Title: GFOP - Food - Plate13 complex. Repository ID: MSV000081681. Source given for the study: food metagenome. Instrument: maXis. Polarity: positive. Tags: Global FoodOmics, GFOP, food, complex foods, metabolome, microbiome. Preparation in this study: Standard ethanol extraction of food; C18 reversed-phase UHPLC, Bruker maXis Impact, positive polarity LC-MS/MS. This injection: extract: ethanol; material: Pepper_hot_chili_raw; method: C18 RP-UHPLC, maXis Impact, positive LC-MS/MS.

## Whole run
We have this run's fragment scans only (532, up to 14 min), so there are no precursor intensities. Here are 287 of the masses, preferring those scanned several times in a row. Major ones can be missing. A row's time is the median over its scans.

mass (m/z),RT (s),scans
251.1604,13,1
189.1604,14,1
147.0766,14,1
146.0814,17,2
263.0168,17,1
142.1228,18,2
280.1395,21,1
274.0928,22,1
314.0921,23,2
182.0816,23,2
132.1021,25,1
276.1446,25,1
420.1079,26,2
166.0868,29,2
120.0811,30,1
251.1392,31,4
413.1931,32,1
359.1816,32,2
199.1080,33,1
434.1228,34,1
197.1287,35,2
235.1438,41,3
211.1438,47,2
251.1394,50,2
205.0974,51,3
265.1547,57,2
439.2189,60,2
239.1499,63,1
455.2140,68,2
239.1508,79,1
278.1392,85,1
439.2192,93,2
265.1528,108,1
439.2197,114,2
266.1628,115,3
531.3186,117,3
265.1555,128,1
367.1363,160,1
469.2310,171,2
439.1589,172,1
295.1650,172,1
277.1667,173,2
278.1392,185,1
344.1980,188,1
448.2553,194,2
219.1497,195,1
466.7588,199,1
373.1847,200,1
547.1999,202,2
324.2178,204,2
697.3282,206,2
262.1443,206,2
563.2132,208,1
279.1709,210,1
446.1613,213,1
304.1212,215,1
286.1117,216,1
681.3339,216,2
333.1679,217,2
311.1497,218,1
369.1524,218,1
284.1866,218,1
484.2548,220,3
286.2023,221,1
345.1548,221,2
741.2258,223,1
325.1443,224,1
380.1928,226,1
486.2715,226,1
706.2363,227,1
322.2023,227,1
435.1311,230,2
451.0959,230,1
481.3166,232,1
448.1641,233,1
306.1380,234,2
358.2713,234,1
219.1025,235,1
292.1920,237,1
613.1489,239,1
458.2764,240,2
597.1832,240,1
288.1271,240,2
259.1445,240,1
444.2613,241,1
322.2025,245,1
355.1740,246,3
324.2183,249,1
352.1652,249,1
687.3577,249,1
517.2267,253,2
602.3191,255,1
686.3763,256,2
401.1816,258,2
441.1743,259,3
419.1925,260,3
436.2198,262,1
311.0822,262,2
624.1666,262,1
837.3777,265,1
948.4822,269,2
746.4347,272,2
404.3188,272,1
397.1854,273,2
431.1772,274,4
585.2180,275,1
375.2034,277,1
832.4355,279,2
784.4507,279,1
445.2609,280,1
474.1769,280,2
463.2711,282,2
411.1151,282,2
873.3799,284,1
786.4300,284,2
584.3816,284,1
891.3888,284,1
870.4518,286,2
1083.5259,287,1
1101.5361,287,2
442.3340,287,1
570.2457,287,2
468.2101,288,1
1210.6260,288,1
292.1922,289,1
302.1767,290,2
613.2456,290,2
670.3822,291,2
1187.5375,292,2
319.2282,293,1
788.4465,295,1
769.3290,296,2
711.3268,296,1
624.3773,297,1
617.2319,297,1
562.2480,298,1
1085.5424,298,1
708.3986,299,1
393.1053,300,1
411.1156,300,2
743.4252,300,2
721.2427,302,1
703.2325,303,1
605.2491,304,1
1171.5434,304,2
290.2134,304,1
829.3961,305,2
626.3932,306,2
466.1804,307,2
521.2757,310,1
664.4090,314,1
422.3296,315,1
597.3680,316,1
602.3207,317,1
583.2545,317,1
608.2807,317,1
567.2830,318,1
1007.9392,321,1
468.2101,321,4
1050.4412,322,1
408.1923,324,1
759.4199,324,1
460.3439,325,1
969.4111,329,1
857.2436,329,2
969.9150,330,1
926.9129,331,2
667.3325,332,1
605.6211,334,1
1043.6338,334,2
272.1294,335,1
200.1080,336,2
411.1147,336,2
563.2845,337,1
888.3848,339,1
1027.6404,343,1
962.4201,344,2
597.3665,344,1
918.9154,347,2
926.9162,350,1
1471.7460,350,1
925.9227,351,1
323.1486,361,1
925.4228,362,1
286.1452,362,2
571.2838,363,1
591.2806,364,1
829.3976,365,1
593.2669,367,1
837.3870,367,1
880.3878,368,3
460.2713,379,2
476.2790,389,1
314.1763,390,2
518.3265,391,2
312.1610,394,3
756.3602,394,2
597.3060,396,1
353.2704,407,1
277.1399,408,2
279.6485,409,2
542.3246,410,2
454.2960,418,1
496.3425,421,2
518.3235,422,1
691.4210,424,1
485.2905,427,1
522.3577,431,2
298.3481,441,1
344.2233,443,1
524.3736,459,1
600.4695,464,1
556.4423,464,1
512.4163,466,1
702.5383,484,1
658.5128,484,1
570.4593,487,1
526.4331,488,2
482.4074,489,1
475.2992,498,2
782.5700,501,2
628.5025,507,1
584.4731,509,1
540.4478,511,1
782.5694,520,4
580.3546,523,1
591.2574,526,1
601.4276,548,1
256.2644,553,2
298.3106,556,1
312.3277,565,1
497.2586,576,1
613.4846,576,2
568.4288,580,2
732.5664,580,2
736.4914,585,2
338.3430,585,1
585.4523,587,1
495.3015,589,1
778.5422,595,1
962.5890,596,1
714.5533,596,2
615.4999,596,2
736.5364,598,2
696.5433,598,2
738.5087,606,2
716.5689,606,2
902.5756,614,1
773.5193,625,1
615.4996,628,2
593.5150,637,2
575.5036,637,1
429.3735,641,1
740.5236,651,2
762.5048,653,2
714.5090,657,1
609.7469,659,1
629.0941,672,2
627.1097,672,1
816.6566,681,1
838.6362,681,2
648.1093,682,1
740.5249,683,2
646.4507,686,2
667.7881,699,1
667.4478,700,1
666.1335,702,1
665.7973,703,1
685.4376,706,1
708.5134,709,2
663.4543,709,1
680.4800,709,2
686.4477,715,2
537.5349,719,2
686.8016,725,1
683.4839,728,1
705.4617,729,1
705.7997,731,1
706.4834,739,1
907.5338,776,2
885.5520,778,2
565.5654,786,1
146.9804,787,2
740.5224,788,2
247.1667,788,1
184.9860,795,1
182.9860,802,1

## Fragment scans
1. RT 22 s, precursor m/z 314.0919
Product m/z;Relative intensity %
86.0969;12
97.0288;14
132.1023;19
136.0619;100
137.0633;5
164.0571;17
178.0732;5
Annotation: C11H15N5O4S, [M+H]+: 5'-Deoxy-5'-(methylsulfinyl)adenosine or an isomer (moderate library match). CS(=O)CC1OC(n2cnc3c(N)ncnc32)C(O)C1O.
Assigned peaks: 178.0732 = C7H8N5O+; 164.0571 = C6H6N5O+; 97.0288 = C5H5O2+

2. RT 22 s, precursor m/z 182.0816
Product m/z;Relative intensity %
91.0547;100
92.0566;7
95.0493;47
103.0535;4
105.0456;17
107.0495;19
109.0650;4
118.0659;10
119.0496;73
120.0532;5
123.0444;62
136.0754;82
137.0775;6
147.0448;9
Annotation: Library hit: Tyrosine; C9H11NO3; [M+H]+; NC(Cc1ccc(O)cc1)C(=O)O. Isomers are not excluded.
Assigned peaks: 147.0448 = C9H7O2+ (H2O + NH3 lost); 136.0754 = C8H10NO+ tyrosine immonium; 123.0444 = C7H7O2+ (C2H5NO lost); 119.0496 = C8H7O+ (CH5NO2 lost); 118.0659 = C8H8N+ (CH2O2 + H2O lost); 109.0650 = C7H9O+ (*Cc1ccc(O)cc1); 107.0495 = C7H7O+ hydroxybenzyl; 103.0535 = C8H7+ (CH5NO3 lost); 95.0493 = C6H7O+ (*c1ccc(O)cc1); 91.0547 = C7H7+ benzyl/tropylium

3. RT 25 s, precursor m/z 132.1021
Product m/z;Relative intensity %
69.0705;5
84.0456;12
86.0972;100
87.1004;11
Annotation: Tentatively Leucine, CC(C)CC(N)C(=O)O or a related isomer (C6H13NO2, [M+H]+). (p = 0.63). Likely class: Carboxylic acids and derivatives.
Assigned peaks: 86.0972 = C5H12N+ (CH2O2 lost); 84.0456 = C4H6NO+; 69.0705 = C5H9+ (CH5NO2 lost)

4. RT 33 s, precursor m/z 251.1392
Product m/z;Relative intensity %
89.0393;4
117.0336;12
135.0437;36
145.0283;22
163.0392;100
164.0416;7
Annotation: Likely Caffeoyl putrescin, NCCCCNC(=O)C=Cc1ccc(O)c(O)c1 (C13H18N2O3, [M+H]+). (p = 0.88).
Ranked candidates for C13H18N2O3 [M+H]+: Caffeoyl putrescin, NCCCCNC(=O)C=Cc1ccc(O)c(O)c1: 88%; other: 12%
Assigned peaks: 163.0392 = C9H7O3+ caffeoyl acylium; 135.0437 = C8H7O2+ (*C=Cc1ccc(O)c(O)c1); 117.0336 = C8H5O+; 89.0393 = C7H5+

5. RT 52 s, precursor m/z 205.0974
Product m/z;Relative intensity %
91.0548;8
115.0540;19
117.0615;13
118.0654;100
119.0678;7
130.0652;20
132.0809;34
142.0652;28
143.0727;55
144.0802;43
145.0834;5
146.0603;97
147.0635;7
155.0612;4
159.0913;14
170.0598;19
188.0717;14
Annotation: Tryptophan, C11H12N2O2, [M+H]+, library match (level 2). SMILES NC(Cc1c[nH]c2ccccc12)C(=O)O.
Assigned peaks: 188.0717 = C11H10NO2+ (NH3 lost); 170.0598 = C11H8NO+ (H2O + NH3 lost); 159.0913 = C10H11N2+ tryptophan immonium; 146.0603 = C9H8NO+ (C2H5NO lost); 144.0802 = C10H10N+ (CH3NO2 lost); 143.0727 = C10H9N+•; 142.0652 = C10H8N+ (CH5NO2 lost); 132.0809 = C9H10N+ (*Cc1c[nH]c2ccccc12); 130.0652 = C9H8N+ indolylmethyl (quinolinium); 118.0654 = C8H8N+ (*c1c[nH]c2ccccc12); 115.0540 = C9H7+ (C2H6N2O2 lost); 91.0548 = C7H7+

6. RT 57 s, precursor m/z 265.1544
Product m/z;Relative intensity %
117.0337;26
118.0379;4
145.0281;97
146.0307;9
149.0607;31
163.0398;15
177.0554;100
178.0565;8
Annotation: Tentative: Feruloylputrescine (C14H20N2O3, [M+H]+), COc1cc(C=CC(=O)NCCCCN)ccc1O, or a close isomer.
Assigned peaks: 177.0554 = C10H9O3+ (C4H12N2 lost); 149.0607 = C9H9O2+; 145.0281 = C9H5O2+; 117.0337 = C8H5O+

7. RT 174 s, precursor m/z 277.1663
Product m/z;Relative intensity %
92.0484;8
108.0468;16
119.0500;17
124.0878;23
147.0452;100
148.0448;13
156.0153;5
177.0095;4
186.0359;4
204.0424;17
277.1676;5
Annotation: Tentatively Coumaroyl agmatine, NC(N)=NCCCCNC(=O)C=Cc1ccc(O)cc1 (C14H20N4O2, [M+H]+). (p = 0.67). Likely class: Cinnamic acids and derivatives.
Ranked candidates for C14H20N4O2 [M+H]+: Coumaroyl agmatine, NC(N)=NCCCCNC(=O)C=Cc1ccc(O)cc1: 67%; other: 33%
Assigned peaks: 277.1676 = C14H21N4O2+ precursor; 147.0452 = C9H7O2+; 124.0878 = C6H10N3+; 119.0500 = C8H7O+

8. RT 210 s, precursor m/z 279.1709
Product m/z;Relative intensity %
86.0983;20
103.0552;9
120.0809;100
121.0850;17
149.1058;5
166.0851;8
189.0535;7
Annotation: Tentatively H-Phe-Leu-OH, CC(C)CC(NC(=O)C(N)Cc1ccccc1)C(=O)O or a related isomer (C15H22N2O3, [M+H]+). (p = 0.54).
Assigned peaks: 120.0809 = C8H10N+; 103.0552 = C8H7+

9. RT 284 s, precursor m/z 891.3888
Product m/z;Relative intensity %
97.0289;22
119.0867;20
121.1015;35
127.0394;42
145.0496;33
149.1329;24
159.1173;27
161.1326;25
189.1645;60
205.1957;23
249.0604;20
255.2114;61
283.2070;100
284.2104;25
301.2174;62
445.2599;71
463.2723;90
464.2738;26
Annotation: Tentatively C=C1CC23CCC4C(C)(C(=O)OC5OC(COC(=O)CC(=O)O)C(O)C(O)C5O)CCCC4(C)C2CCC1(OC1OC(CO)C(O)C(O)C1OC1OC(CO)C(O)C(O)C1O)C3 or a related isomer (C41H62O21, [M+H]+). (p = 0.52).
Ranked candidates for C41H62O21 [M+H]+: C=C1CC23CCC4C(C)(C(=O)OC5OC(COC(=O)CC(=O)O)C(O)C(O)C5O)CCCC4(C)C2CCC1(OC1OC(CO)C(O)C(O)C1OC1OC(CO)C(O)C(O)C1O)C3: 18%; C=C1CC23CCC4C(C)(C(=O)OC5OC(CO)C(O)C(O)C5O)CCCC4(C)C2CCC1(OC1OC(CO)C(O)C(O)C1OC1OC(COC(=O)CC(=O)O)C(O)C(O)C1O)C3: 8%; other: 74%
Assigned peaks: 463.2723 = C26H39O7+; 445.2599 = C26H37O6+; 301.2174 = C20H29O2+; 283.2070 = C20H27O+; 255.2114 = C19H27+; 249.0604 = C9H13O8+; 205.1957 = C15H25+; 189.1645 = C14H21+; 161.1326 = C12H17+; 159.1173 = C12H15+; 149.1329 = C11H17+; 145.0496 = C6H9O4+; 127.0394 = C6H7O3+; 121.1015 = C9H13+; 119.0867 = C9H11+; 97.0289 = C5H5O2+

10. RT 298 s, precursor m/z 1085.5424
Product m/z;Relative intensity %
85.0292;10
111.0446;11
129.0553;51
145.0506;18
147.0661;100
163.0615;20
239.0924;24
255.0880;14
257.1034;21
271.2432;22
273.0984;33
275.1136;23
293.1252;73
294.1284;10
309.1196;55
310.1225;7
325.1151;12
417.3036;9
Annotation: Putatively Capsianoside ii (C50H84O25, [M+H]+): C=CC(C)(CCC=C(C)CCC=C(C)CCC=C(C)COC1OC(C)C(O)C(OC2OC(COC3OC(C)C(O)C(O)C3O)C(O)C(O)C2O)C1O)OC1OC(CO)C(O)C(O)C1OC1OC(CO)C(O)C(O)C1O Stereochemistry is not determined.
Assigned peaks: 417.3036 = C26H41O4+; 325.1151 = C12H21O10+; 309.1196 = C12H21O9+; 293.1252 = C12H21O8+; 275.1136 = C12H19O7+; 273.0984 = C12H17O7+; 271.2432 = C20H31+; 257.1034 = C12H17O6+; 255.0880 = C12H15O6+; 239.0924 = C12H15O5+; 163.0615 = C6H11O5+; 147.0661 = C6H11O4+; 145.0506 = C6H9O4+; 129.0553 = C6H9O3+; 111.0446 = C6H7O2+; 85.0292 = C4H5O2+

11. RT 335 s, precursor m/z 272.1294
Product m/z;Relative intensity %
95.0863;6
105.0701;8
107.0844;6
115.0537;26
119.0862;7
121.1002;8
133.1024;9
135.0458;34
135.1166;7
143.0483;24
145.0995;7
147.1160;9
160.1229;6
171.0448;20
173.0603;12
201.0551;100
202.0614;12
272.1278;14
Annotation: Formula C16H17NO3, ion [M+H]+. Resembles Piperyline (O=C(C=CC=Cc1ccc2c(c1)OCO2)N1CCCC1) but not peak for peak; possibly an isomer.
Assigned peaks: 272.1278 = C16H18NO3+ precursor; 201.0551 = C12H9O3+ (C4H9N lost); 173.0603 = C11H9O2+ (C5H9NO lost); 171.0448 = C11H7O2+; 135.0458 = C8H7O2+; 115.0537 = C9H7+

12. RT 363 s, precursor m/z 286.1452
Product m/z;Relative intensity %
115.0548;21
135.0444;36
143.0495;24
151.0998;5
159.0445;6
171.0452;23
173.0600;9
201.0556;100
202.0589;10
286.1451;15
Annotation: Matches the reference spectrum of Piperine. Formula C17H19NO3, ion [M+H]+, structure O=C(C=CC=Cc1ccc2c(c1)OCO2)N1CCCCC1. A positional isomer or stereoisomer could give the same spectrum.
Assigned peaks: 286.1451 = C17H20NO3+ precursor; 201.0556 = C12H9O3+ (*C(=O)C=CC=Cc1ccc2c(c1)OCO2); 173.0600 = C11H9O2+ (*C=CC=Cc1ccc2c(c1)OCO2); 171.0452 = C11H7O2+; 159.0445 = C10H7O2+; 143.0495 = C10H7O+; 135.0444 = C8H7O2+; 115.0548 = C9H7+

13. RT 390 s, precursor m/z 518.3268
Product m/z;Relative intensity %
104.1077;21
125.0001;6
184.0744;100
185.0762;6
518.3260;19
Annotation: Fragments are those of a lysophosphatidylcholine. Mass fits LPC 18:3, C26H48NO7P, as [M+H]+. Double-bond position and branching are not determined.
Assigned peaks: 518.3260 = C26H49NO7P+ precursor; 184.0744 = C5H15NO4P+; 125.0001 = C2H6O4P+; 104.1077 = C5H14NO+

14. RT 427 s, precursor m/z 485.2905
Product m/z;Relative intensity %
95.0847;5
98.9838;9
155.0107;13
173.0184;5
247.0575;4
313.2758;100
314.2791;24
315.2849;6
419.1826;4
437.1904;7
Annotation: Lipid LPG 16:0 (C22H45O9P, [M+H]+), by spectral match.
Assigned peaks: 313.2758 = C19H37O3+; 247.0575 = C6H16O8P+; 155.0107 = C3H8O5P+

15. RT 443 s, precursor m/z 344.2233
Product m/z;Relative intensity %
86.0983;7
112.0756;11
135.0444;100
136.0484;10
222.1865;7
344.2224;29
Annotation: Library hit: Piperolein B; C21H29NO3; [M+H]+; O=C(CCCCCCC=Cc1ccc2c(c1)OCO2)N1CCCCC1. Regioisomers cannot be ruled out by MS2.
Assigned peaks: 344.2224 = C21H30NO3+ precursor; 222.1865 = C14H24NO+ (*C=CCCCCCCC(=O)N1CCCCC1); 135.0444 = C8H7O2+; 112.0756 = C6H10NO+ (*C(=O)N1CCCCC1)

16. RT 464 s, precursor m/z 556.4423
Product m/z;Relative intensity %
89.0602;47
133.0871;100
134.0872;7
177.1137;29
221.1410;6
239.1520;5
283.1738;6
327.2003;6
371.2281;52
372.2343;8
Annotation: [M+NH4]+ of C28H58O9; probably Octaethylene glycol monododecyl ether, CCCCCCCCCCCCOCCOCCOCCOCCOCCOCCOCCOCCO or a near isomer. (p = 0.74). Likely class: Organooxygen compounds.
Assigned peaks: 371.2281 = C16H35O9+; 327.2003 = C14H31O8+; 177.1137 = C8H17O4+; 133.0871 = C6H13O3+; 89.0602 = C4H9O2+

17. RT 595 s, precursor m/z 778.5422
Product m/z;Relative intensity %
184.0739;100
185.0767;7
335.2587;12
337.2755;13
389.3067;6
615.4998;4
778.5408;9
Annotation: PC 36:6, C44H76NO8P, [M+H]+; phosphatidylcholine by its class-specific fragments. Only the total of carbons and double bonds is known.
Assigned peaks: 778.5408 = C44H77NO8P+ precursor; 615.4998 = C39H67O5+; 389.3067 = C25H41O3+; 337.2755 = C21H37O3+; 335.2587 = C21H35O3+; 184.0739 = C5H15NO4P+

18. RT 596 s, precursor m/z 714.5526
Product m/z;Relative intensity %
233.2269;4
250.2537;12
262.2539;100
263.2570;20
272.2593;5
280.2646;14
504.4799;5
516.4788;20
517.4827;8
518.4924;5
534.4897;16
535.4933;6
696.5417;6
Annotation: Tentatively the lipid HexCer 34:2;O3 (C40H75NO9, [M+H]+). (p = 0.53).
Assigned peaks: 696.5417 = C40H74NO8+ (H2O lost); 534.4897 = C34H64NO3+; 518.4924 = C34H64NO2+; 516.4788 = C34H62NO2+; 504.4799 = C33H62NO2+; 280.2646 = C18H34NO+; 272.2593 = C16H34NO2+; 262.2539 = C18H32N+; 250.2537 = C17H32N+; 233.2269 = C17H29+

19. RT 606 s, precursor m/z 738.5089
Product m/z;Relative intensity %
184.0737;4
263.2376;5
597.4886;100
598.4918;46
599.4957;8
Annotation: Level 3: PE 36:5 | C41H72NO8P | [M+H]+.
Assigned peaks: 263.2376 = C18H31O+

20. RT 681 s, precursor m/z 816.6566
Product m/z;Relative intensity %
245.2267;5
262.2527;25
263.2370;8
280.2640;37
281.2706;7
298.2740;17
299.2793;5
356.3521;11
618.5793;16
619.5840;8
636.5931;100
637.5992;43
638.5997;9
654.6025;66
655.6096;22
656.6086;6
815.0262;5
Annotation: Tentatively the lipid HexCer 40:1;O4 (C46H89NO10, [M+H]+). (p = 0.67).
Assigned peaks: 655.6096 = C44H79O3+; 654.6025 = C40H80NO5+; 636.5931 = C40H78NO4+; 618.5793 = C44H74O+•; 356.3521 = C22H46NO2+; 298.2740 = C18H36NO2+; 280.2640 = C18H34NO+; 263.2370 = C18H31O+; 262.2527 = C18H32N+; 245.2267 = C18H29+

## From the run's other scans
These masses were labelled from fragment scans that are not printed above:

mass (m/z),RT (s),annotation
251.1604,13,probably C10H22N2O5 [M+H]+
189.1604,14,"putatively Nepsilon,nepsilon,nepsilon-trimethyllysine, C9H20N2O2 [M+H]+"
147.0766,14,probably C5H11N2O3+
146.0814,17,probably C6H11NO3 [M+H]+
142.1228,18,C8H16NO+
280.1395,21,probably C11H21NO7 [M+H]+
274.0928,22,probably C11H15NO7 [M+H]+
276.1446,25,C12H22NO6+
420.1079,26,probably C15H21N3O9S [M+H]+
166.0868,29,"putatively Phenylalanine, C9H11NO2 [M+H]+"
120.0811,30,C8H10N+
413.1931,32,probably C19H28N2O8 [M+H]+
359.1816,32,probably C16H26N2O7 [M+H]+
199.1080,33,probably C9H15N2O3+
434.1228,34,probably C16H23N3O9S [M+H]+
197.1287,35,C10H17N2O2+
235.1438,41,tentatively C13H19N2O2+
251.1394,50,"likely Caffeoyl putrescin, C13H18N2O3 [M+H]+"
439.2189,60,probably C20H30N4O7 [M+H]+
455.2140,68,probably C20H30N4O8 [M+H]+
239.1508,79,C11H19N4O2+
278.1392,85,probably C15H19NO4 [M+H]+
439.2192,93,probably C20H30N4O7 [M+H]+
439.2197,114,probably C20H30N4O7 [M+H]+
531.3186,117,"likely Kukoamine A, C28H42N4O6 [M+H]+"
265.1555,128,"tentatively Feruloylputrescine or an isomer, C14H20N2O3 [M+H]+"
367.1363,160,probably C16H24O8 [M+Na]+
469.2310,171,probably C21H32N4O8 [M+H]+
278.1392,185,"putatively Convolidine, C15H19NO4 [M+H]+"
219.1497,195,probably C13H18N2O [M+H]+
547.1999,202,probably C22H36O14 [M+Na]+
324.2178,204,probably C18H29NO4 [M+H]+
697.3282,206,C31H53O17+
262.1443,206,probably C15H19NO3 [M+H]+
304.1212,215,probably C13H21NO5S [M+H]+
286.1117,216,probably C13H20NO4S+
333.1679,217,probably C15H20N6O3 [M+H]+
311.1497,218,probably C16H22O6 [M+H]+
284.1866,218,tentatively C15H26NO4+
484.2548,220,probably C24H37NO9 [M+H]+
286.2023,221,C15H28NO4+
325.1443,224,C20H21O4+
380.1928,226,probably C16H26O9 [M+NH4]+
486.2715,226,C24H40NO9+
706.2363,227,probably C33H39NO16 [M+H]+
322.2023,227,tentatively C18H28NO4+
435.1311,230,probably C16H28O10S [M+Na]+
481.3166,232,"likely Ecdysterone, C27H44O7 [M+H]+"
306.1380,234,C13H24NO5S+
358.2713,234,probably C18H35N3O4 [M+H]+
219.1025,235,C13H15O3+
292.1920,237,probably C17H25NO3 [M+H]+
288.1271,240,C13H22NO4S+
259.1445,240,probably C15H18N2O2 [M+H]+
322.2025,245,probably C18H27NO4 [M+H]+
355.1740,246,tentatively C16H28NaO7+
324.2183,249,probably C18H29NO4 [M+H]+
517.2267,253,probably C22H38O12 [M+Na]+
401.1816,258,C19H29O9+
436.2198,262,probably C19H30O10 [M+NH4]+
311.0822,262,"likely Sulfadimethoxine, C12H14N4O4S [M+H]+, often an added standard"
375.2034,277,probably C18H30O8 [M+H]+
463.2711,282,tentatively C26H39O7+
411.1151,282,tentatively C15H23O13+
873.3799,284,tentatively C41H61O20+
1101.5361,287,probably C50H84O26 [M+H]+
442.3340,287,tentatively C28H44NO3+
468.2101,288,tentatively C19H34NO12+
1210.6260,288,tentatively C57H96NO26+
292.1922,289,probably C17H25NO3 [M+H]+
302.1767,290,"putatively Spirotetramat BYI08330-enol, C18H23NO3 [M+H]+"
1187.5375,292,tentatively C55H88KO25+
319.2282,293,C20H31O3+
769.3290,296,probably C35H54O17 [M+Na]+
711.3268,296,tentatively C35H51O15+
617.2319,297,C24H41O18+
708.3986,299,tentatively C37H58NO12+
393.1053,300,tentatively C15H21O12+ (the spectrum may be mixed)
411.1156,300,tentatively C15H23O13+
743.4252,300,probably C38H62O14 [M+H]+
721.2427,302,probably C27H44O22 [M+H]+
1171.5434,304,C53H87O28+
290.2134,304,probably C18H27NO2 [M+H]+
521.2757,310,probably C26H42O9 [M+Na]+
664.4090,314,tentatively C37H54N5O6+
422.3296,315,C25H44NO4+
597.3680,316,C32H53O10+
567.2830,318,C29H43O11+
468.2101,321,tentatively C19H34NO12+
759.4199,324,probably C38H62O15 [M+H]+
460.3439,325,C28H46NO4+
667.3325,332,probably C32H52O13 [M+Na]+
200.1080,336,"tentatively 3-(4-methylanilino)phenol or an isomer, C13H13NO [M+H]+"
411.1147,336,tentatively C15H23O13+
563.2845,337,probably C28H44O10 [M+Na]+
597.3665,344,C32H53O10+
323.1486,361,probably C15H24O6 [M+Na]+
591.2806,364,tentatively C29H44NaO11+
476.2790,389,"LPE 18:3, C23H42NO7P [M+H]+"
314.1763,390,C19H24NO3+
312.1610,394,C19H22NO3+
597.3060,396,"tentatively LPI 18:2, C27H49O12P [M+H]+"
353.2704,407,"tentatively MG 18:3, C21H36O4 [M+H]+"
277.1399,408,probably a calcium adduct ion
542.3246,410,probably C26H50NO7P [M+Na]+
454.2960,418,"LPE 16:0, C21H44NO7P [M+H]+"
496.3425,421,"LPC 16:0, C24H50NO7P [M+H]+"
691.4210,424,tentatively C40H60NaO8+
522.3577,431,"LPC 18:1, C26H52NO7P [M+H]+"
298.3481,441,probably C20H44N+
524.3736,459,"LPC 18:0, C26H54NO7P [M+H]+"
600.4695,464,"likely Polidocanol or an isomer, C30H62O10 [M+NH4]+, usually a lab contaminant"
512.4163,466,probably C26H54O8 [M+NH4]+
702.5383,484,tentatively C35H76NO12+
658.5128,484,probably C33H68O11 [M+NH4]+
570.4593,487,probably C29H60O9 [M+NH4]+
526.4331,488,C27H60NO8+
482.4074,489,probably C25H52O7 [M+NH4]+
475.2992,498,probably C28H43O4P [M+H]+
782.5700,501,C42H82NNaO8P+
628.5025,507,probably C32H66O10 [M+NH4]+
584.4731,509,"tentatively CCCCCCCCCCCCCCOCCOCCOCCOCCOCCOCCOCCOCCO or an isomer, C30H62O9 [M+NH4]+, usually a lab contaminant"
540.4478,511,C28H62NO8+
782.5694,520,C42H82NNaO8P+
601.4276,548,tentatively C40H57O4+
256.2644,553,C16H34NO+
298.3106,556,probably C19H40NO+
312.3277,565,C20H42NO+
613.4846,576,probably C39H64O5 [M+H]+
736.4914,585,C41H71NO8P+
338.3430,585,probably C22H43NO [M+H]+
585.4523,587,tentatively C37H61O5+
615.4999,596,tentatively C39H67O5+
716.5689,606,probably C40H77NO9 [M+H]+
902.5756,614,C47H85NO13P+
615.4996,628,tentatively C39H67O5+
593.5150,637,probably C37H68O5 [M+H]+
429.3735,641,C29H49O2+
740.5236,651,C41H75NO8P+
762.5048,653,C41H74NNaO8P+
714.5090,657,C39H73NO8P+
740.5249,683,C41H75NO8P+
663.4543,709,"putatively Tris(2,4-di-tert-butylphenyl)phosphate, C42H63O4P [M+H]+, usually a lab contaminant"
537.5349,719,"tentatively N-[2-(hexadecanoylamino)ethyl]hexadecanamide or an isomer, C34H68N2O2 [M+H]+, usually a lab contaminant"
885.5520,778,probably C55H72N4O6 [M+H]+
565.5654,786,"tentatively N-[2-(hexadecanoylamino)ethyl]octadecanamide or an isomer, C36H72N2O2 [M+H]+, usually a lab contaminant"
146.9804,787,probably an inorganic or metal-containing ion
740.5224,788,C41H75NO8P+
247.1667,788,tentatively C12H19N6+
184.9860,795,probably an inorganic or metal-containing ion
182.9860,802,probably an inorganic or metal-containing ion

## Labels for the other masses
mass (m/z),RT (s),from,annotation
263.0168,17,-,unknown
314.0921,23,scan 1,"tentatively 5'-Deoxy-5'-(methylsulfinyl)adenosine or an isomer, C11H15N5O4S [M+H]+"
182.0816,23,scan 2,"putatively Tyrosine, C9H11NO3 [M+H]+"
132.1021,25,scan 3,"tentatively Leucine or an isomer, C6H13NO2 [M+H]+"
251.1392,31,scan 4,"likely Caffeoyl putrescin, C13H18N2O3 [M+H]+"
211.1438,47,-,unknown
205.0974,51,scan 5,"putatively Tryptophan, C11H12N2O2 [M+H]+"
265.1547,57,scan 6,"tentatively Feruloylputrescine or an isomer, C14H20N2O3 [M+H]+"
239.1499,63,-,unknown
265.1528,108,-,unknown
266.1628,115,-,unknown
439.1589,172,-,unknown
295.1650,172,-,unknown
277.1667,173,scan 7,"tentatively Coumaroyl agmatine, C14H20N4O2 [M+H]+"
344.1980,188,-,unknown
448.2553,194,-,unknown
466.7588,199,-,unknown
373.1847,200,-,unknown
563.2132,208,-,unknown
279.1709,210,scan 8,"tentatively H-Phe-Leu-OH or an isomer, C15H22N2O3 [M+H]+"
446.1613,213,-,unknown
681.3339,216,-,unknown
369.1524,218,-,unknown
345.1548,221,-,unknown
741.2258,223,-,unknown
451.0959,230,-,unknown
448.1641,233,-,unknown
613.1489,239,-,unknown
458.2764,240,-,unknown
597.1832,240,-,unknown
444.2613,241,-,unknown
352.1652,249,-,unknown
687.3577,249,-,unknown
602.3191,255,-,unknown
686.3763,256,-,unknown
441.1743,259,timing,probably [M+Na]+ of the molecule that gives 436.2198 (C19H30O10)
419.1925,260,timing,probably [M+H]+ of the molecule that gives 436.2198 (C19H30O10)
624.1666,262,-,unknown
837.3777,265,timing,probably [2M+H]+ of the molecule that gives 436.2198 (C19H30O10)
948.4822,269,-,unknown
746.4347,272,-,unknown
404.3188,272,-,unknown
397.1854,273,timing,probably [M+Na]+ of the molecule that gives 375.2034 (C18H30O8)
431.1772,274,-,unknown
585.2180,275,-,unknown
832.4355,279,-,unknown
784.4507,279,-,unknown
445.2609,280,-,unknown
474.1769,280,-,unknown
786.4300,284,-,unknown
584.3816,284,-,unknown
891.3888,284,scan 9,"tentatively C=C1CC23CCC4C(C)(C(=O)OC5OC(COC(=O)CC(=O)O)C(O)C(O)C5O)CCCC4(C)C2CCC1(OC1OC(CO)C(O)C(O)C1OC1OC(CO)C(O)C(O)C1O)C3 or an isomer, C41H62O21 [M+H]+"
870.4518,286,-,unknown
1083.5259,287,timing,probably [M+H-H2O]+ of the molecule that gives 1101.5361 (C50H84O26)
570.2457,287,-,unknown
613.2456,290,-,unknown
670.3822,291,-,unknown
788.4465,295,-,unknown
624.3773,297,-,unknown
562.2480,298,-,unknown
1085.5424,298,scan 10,"putatively Capsianoside ii or an isomer, C50H84O25 [M+H]+"
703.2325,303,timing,probably [M+H-H2O]+ of the molecule that gives 721.2427 (C27H44O22)
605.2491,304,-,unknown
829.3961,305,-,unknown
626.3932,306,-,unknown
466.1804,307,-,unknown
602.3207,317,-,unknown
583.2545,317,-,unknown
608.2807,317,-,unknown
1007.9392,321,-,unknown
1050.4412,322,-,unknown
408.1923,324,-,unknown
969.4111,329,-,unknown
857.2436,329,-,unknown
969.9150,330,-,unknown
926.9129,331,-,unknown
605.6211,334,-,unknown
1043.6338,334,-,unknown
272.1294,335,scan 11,"tentatively Piperyline or an isomer, C16H17NO3 [M+H]+"
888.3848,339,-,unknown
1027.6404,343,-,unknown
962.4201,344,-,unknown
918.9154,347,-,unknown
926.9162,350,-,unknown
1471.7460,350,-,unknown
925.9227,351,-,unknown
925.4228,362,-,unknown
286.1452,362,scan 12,"putatively Piperine, C17H19NO3 [M+H]+"
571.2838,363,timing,probably [2M+H]+ of the molecule that gives 286.1452 (putatively Piperine)
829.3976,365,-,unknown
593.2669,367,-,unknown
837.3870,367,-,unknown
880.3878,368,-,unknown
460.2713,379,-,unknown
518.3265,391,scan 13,"LPC 18:3, C26H48NO7P [M+H]+"
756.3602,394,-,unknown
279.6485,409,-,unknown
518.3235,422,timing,probably [M+Na]+ of the molecule that gives 496.3425 (LPC 16:0)
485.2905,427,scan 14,"putatively LPG 16:0, C22H45O9P [M+H]+"
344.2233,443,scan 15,"putatively Piperolein B, C21H29NO3 [M+H]+"
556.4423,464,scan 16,"likely Octaethylene glycol monododecyl ether or an isomer, C28H58O9 [M+NH4]+, usually a lab contaminant"
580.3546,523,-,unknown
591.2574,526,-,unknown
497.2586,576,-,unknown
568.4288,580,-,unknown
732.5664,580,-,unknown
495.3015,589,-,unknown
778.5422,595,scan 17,"PC 36:6, C44H76NO8P [M+H]+"
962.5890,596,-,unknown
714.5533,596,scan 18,"tentatively HexCer 34:2;O3, C40H75NO9 [M+H]+"
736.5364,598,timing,probably [M+Na]+ of the molecule that gives 714.5533 (tentatively HexCer 34:2;O3)
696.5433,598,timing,probably [M+H-H2O]+ of the molecule that gives 714.5533 (tentatively HexCer 34:2;O3)
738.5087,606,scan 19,"PE 36:5, C41H72NO8P [M+H]+"
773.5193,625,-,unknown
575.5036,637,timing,probably [M+H-H2O]+ of the molecule that gives 593.5150 (C37H68O5)
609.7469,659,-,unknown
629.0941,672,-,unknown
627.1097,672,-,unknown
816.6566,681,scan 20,"tentatively HexCer 40:1;O4, C46H89NO10 [M+H]+"
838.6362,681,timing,probably [M+Na]+ of the molecule that gives 816.6566 (tentatively HexCer 40:1;O4)
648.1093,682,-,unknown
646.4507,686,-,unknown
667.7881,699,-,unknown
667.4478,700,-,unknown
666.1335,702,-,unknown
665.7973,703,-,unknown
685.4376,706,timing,"probably [M+Na]+ of the molecule that gives 663.4543 (putatively Tris(2,4-di-tert-butylphenyl)phosphate), usually a lab contaminant"
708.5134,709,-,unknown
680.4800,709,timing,"probably [M+NH4]+ of the molecule that gives 663.4543 (putatively Tris(2,4-di-tert-butylphenyl)phosphate), usually a lab contaminant"
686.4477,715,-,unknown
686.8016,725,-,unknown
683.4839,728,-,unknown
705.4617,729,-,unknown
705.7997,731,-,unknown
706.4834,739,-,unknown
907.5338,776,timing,probably [M+Na]+ of the molecule that gives 885.5520 (C55H72N4O6)

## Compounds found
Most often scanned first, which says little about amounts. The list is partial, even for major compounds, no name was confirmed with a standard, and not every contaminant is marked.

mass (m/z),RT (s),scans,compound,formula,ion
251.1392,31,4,likely Caffeoyl putrescin,C13H18N2O3,[M+H]+
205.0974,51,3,putatively Tryptophan,C11H12N2O2,[M+H]+
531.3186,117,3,likely Kukoamine A,C28H42N4O6,[M+H]+
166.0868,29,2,putatively Phenylalanine,C9H11NO2,[M+H]+
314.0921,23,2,tentatively 5'-Deoxy-5'-(methylsulfinyl)adenosine or an isomer,C11H15N5O4S,[M+H]+
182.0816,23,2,putatively Tyrosine,C9H11NO3,[M+H]+
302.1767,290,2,putatively Spirotetramat BYI08330-enol,C18H23NO3,[M+H]+
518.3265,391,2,LPC 18:3,C26H48NO7P,[M+H]+
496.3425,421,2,LPC 16:0,C24H50NO7P,[M+H]+
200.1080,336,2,tentatively 3-(4-methylanilino)phenol or an isomer,C13H13NO,[M+H]+
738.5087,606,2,PE 36:5,C41H72NO8P,[M+H]+
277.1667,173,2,tentatively Coumaroyl agmatine,C14H20N4O2,[M+H]+
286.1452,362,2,putatively Piperine,C17H19NO3,[M+H]+
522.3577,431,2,LPC 18:1,C26H52NO7P,[M+H]+
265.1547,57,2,tentatively Feruloylputrescine or an isomer,C14H20N2O3,[M+H]+
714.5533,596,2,tentatively HexCer 34:2;O3,C40H75NO9,[M+H]+
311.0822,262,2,"likely Sulfadimethoxine, often an added standard",C12H14N4O4S,[M+H]+
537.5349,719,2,"tentatively N-[2-(hexadecanoylamino)ethyl]hexadecanamide or an isomer, usually a lab contaminant",C34H68N2O2,[M+H]+
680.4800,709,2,"putatively Tris(2,4-di-tert-butylphenyl)phosphate, usually a lab contaminant",C42H63O4P,probably [M+NH4]+
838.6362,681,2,tentatively HexCer 40:1;O4,C46H89NO10,probably [M+Na]+
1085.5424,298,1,putatively Capsianoside ii or an isomer,C50H84O25,[M+H]+
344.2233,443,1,putatively Piperolein B,C21H29NO3,[M+H]+
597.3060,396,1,tentatively LPI 18:2,C27H49O12P,[M+H]+
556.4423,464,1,"likely Octaethylene glycol monododecyl ether or an isomer, usually a lab contaminant",C28H58O9,[M+NH4]+
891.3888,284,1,tentatively C=C1CC23CCC4C(C)(C(=O)OC5OC(COC(=O)CC(=O)O)C(O)C(O)C5O)CCCC4(C)C2CCC1(OC1OC(CO)C(O)C(O)C1OC1OC(CO)C(O)C(O)C1O)C3 or an isomer,C41H62O21,[M+H]+
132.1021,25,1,tentatively Leucine or an isomer,C6H13NO2,[M+H]+
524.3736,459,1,LPC 18:0,C26H54NO7P,[M+H]+
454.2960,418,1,LPE 16:0,C21H44NO7P,[M+H]+
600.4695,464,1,"likely Polidocanol or an isomer, usually a lab contaminant",C30H62O10,[M+NH4]+
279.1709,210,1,tentatively H-Phe-Leu-OH or an isomer,C15H22N2O3,[M+H]+
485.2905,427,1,putatively LPG 16:0,C22H45O9P,[M+H]+
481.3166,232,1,likely Ecdysterone,C27H44O7,[M+H]+
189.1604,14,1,"putatively Nepsilon,nepsilon,nepsilon-trimethyllysine",C9H20N2O2,[M+H]+
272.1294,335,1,tentatively Piperyline or an isomer,C16H17NO3,[M+H]+
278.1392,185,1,putatively Convolidine,C15H19NO4,[M+H]+
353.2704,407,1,tentatively MG 18:3,C21H36O4,[M+H]+
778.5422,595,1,PC 36:6,C44H76NO8P,[M+H]+
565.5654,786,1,"tentatively N-[2-(hexadecanoylamino)ethyl]octadecanamide or an isomer, usually a lab contaminant",C36H72N2O2,[M+H]+
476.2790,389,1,LPE 18:3,C23H42NO7P,[M+H]+
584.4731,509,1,"tentatively CCCCCCCCCCCCCCOCCOCCOCCOCCOCCOCCOCCOCCO or an isomer, usually a lab contaminant",C30H62O9,[M+NH4]+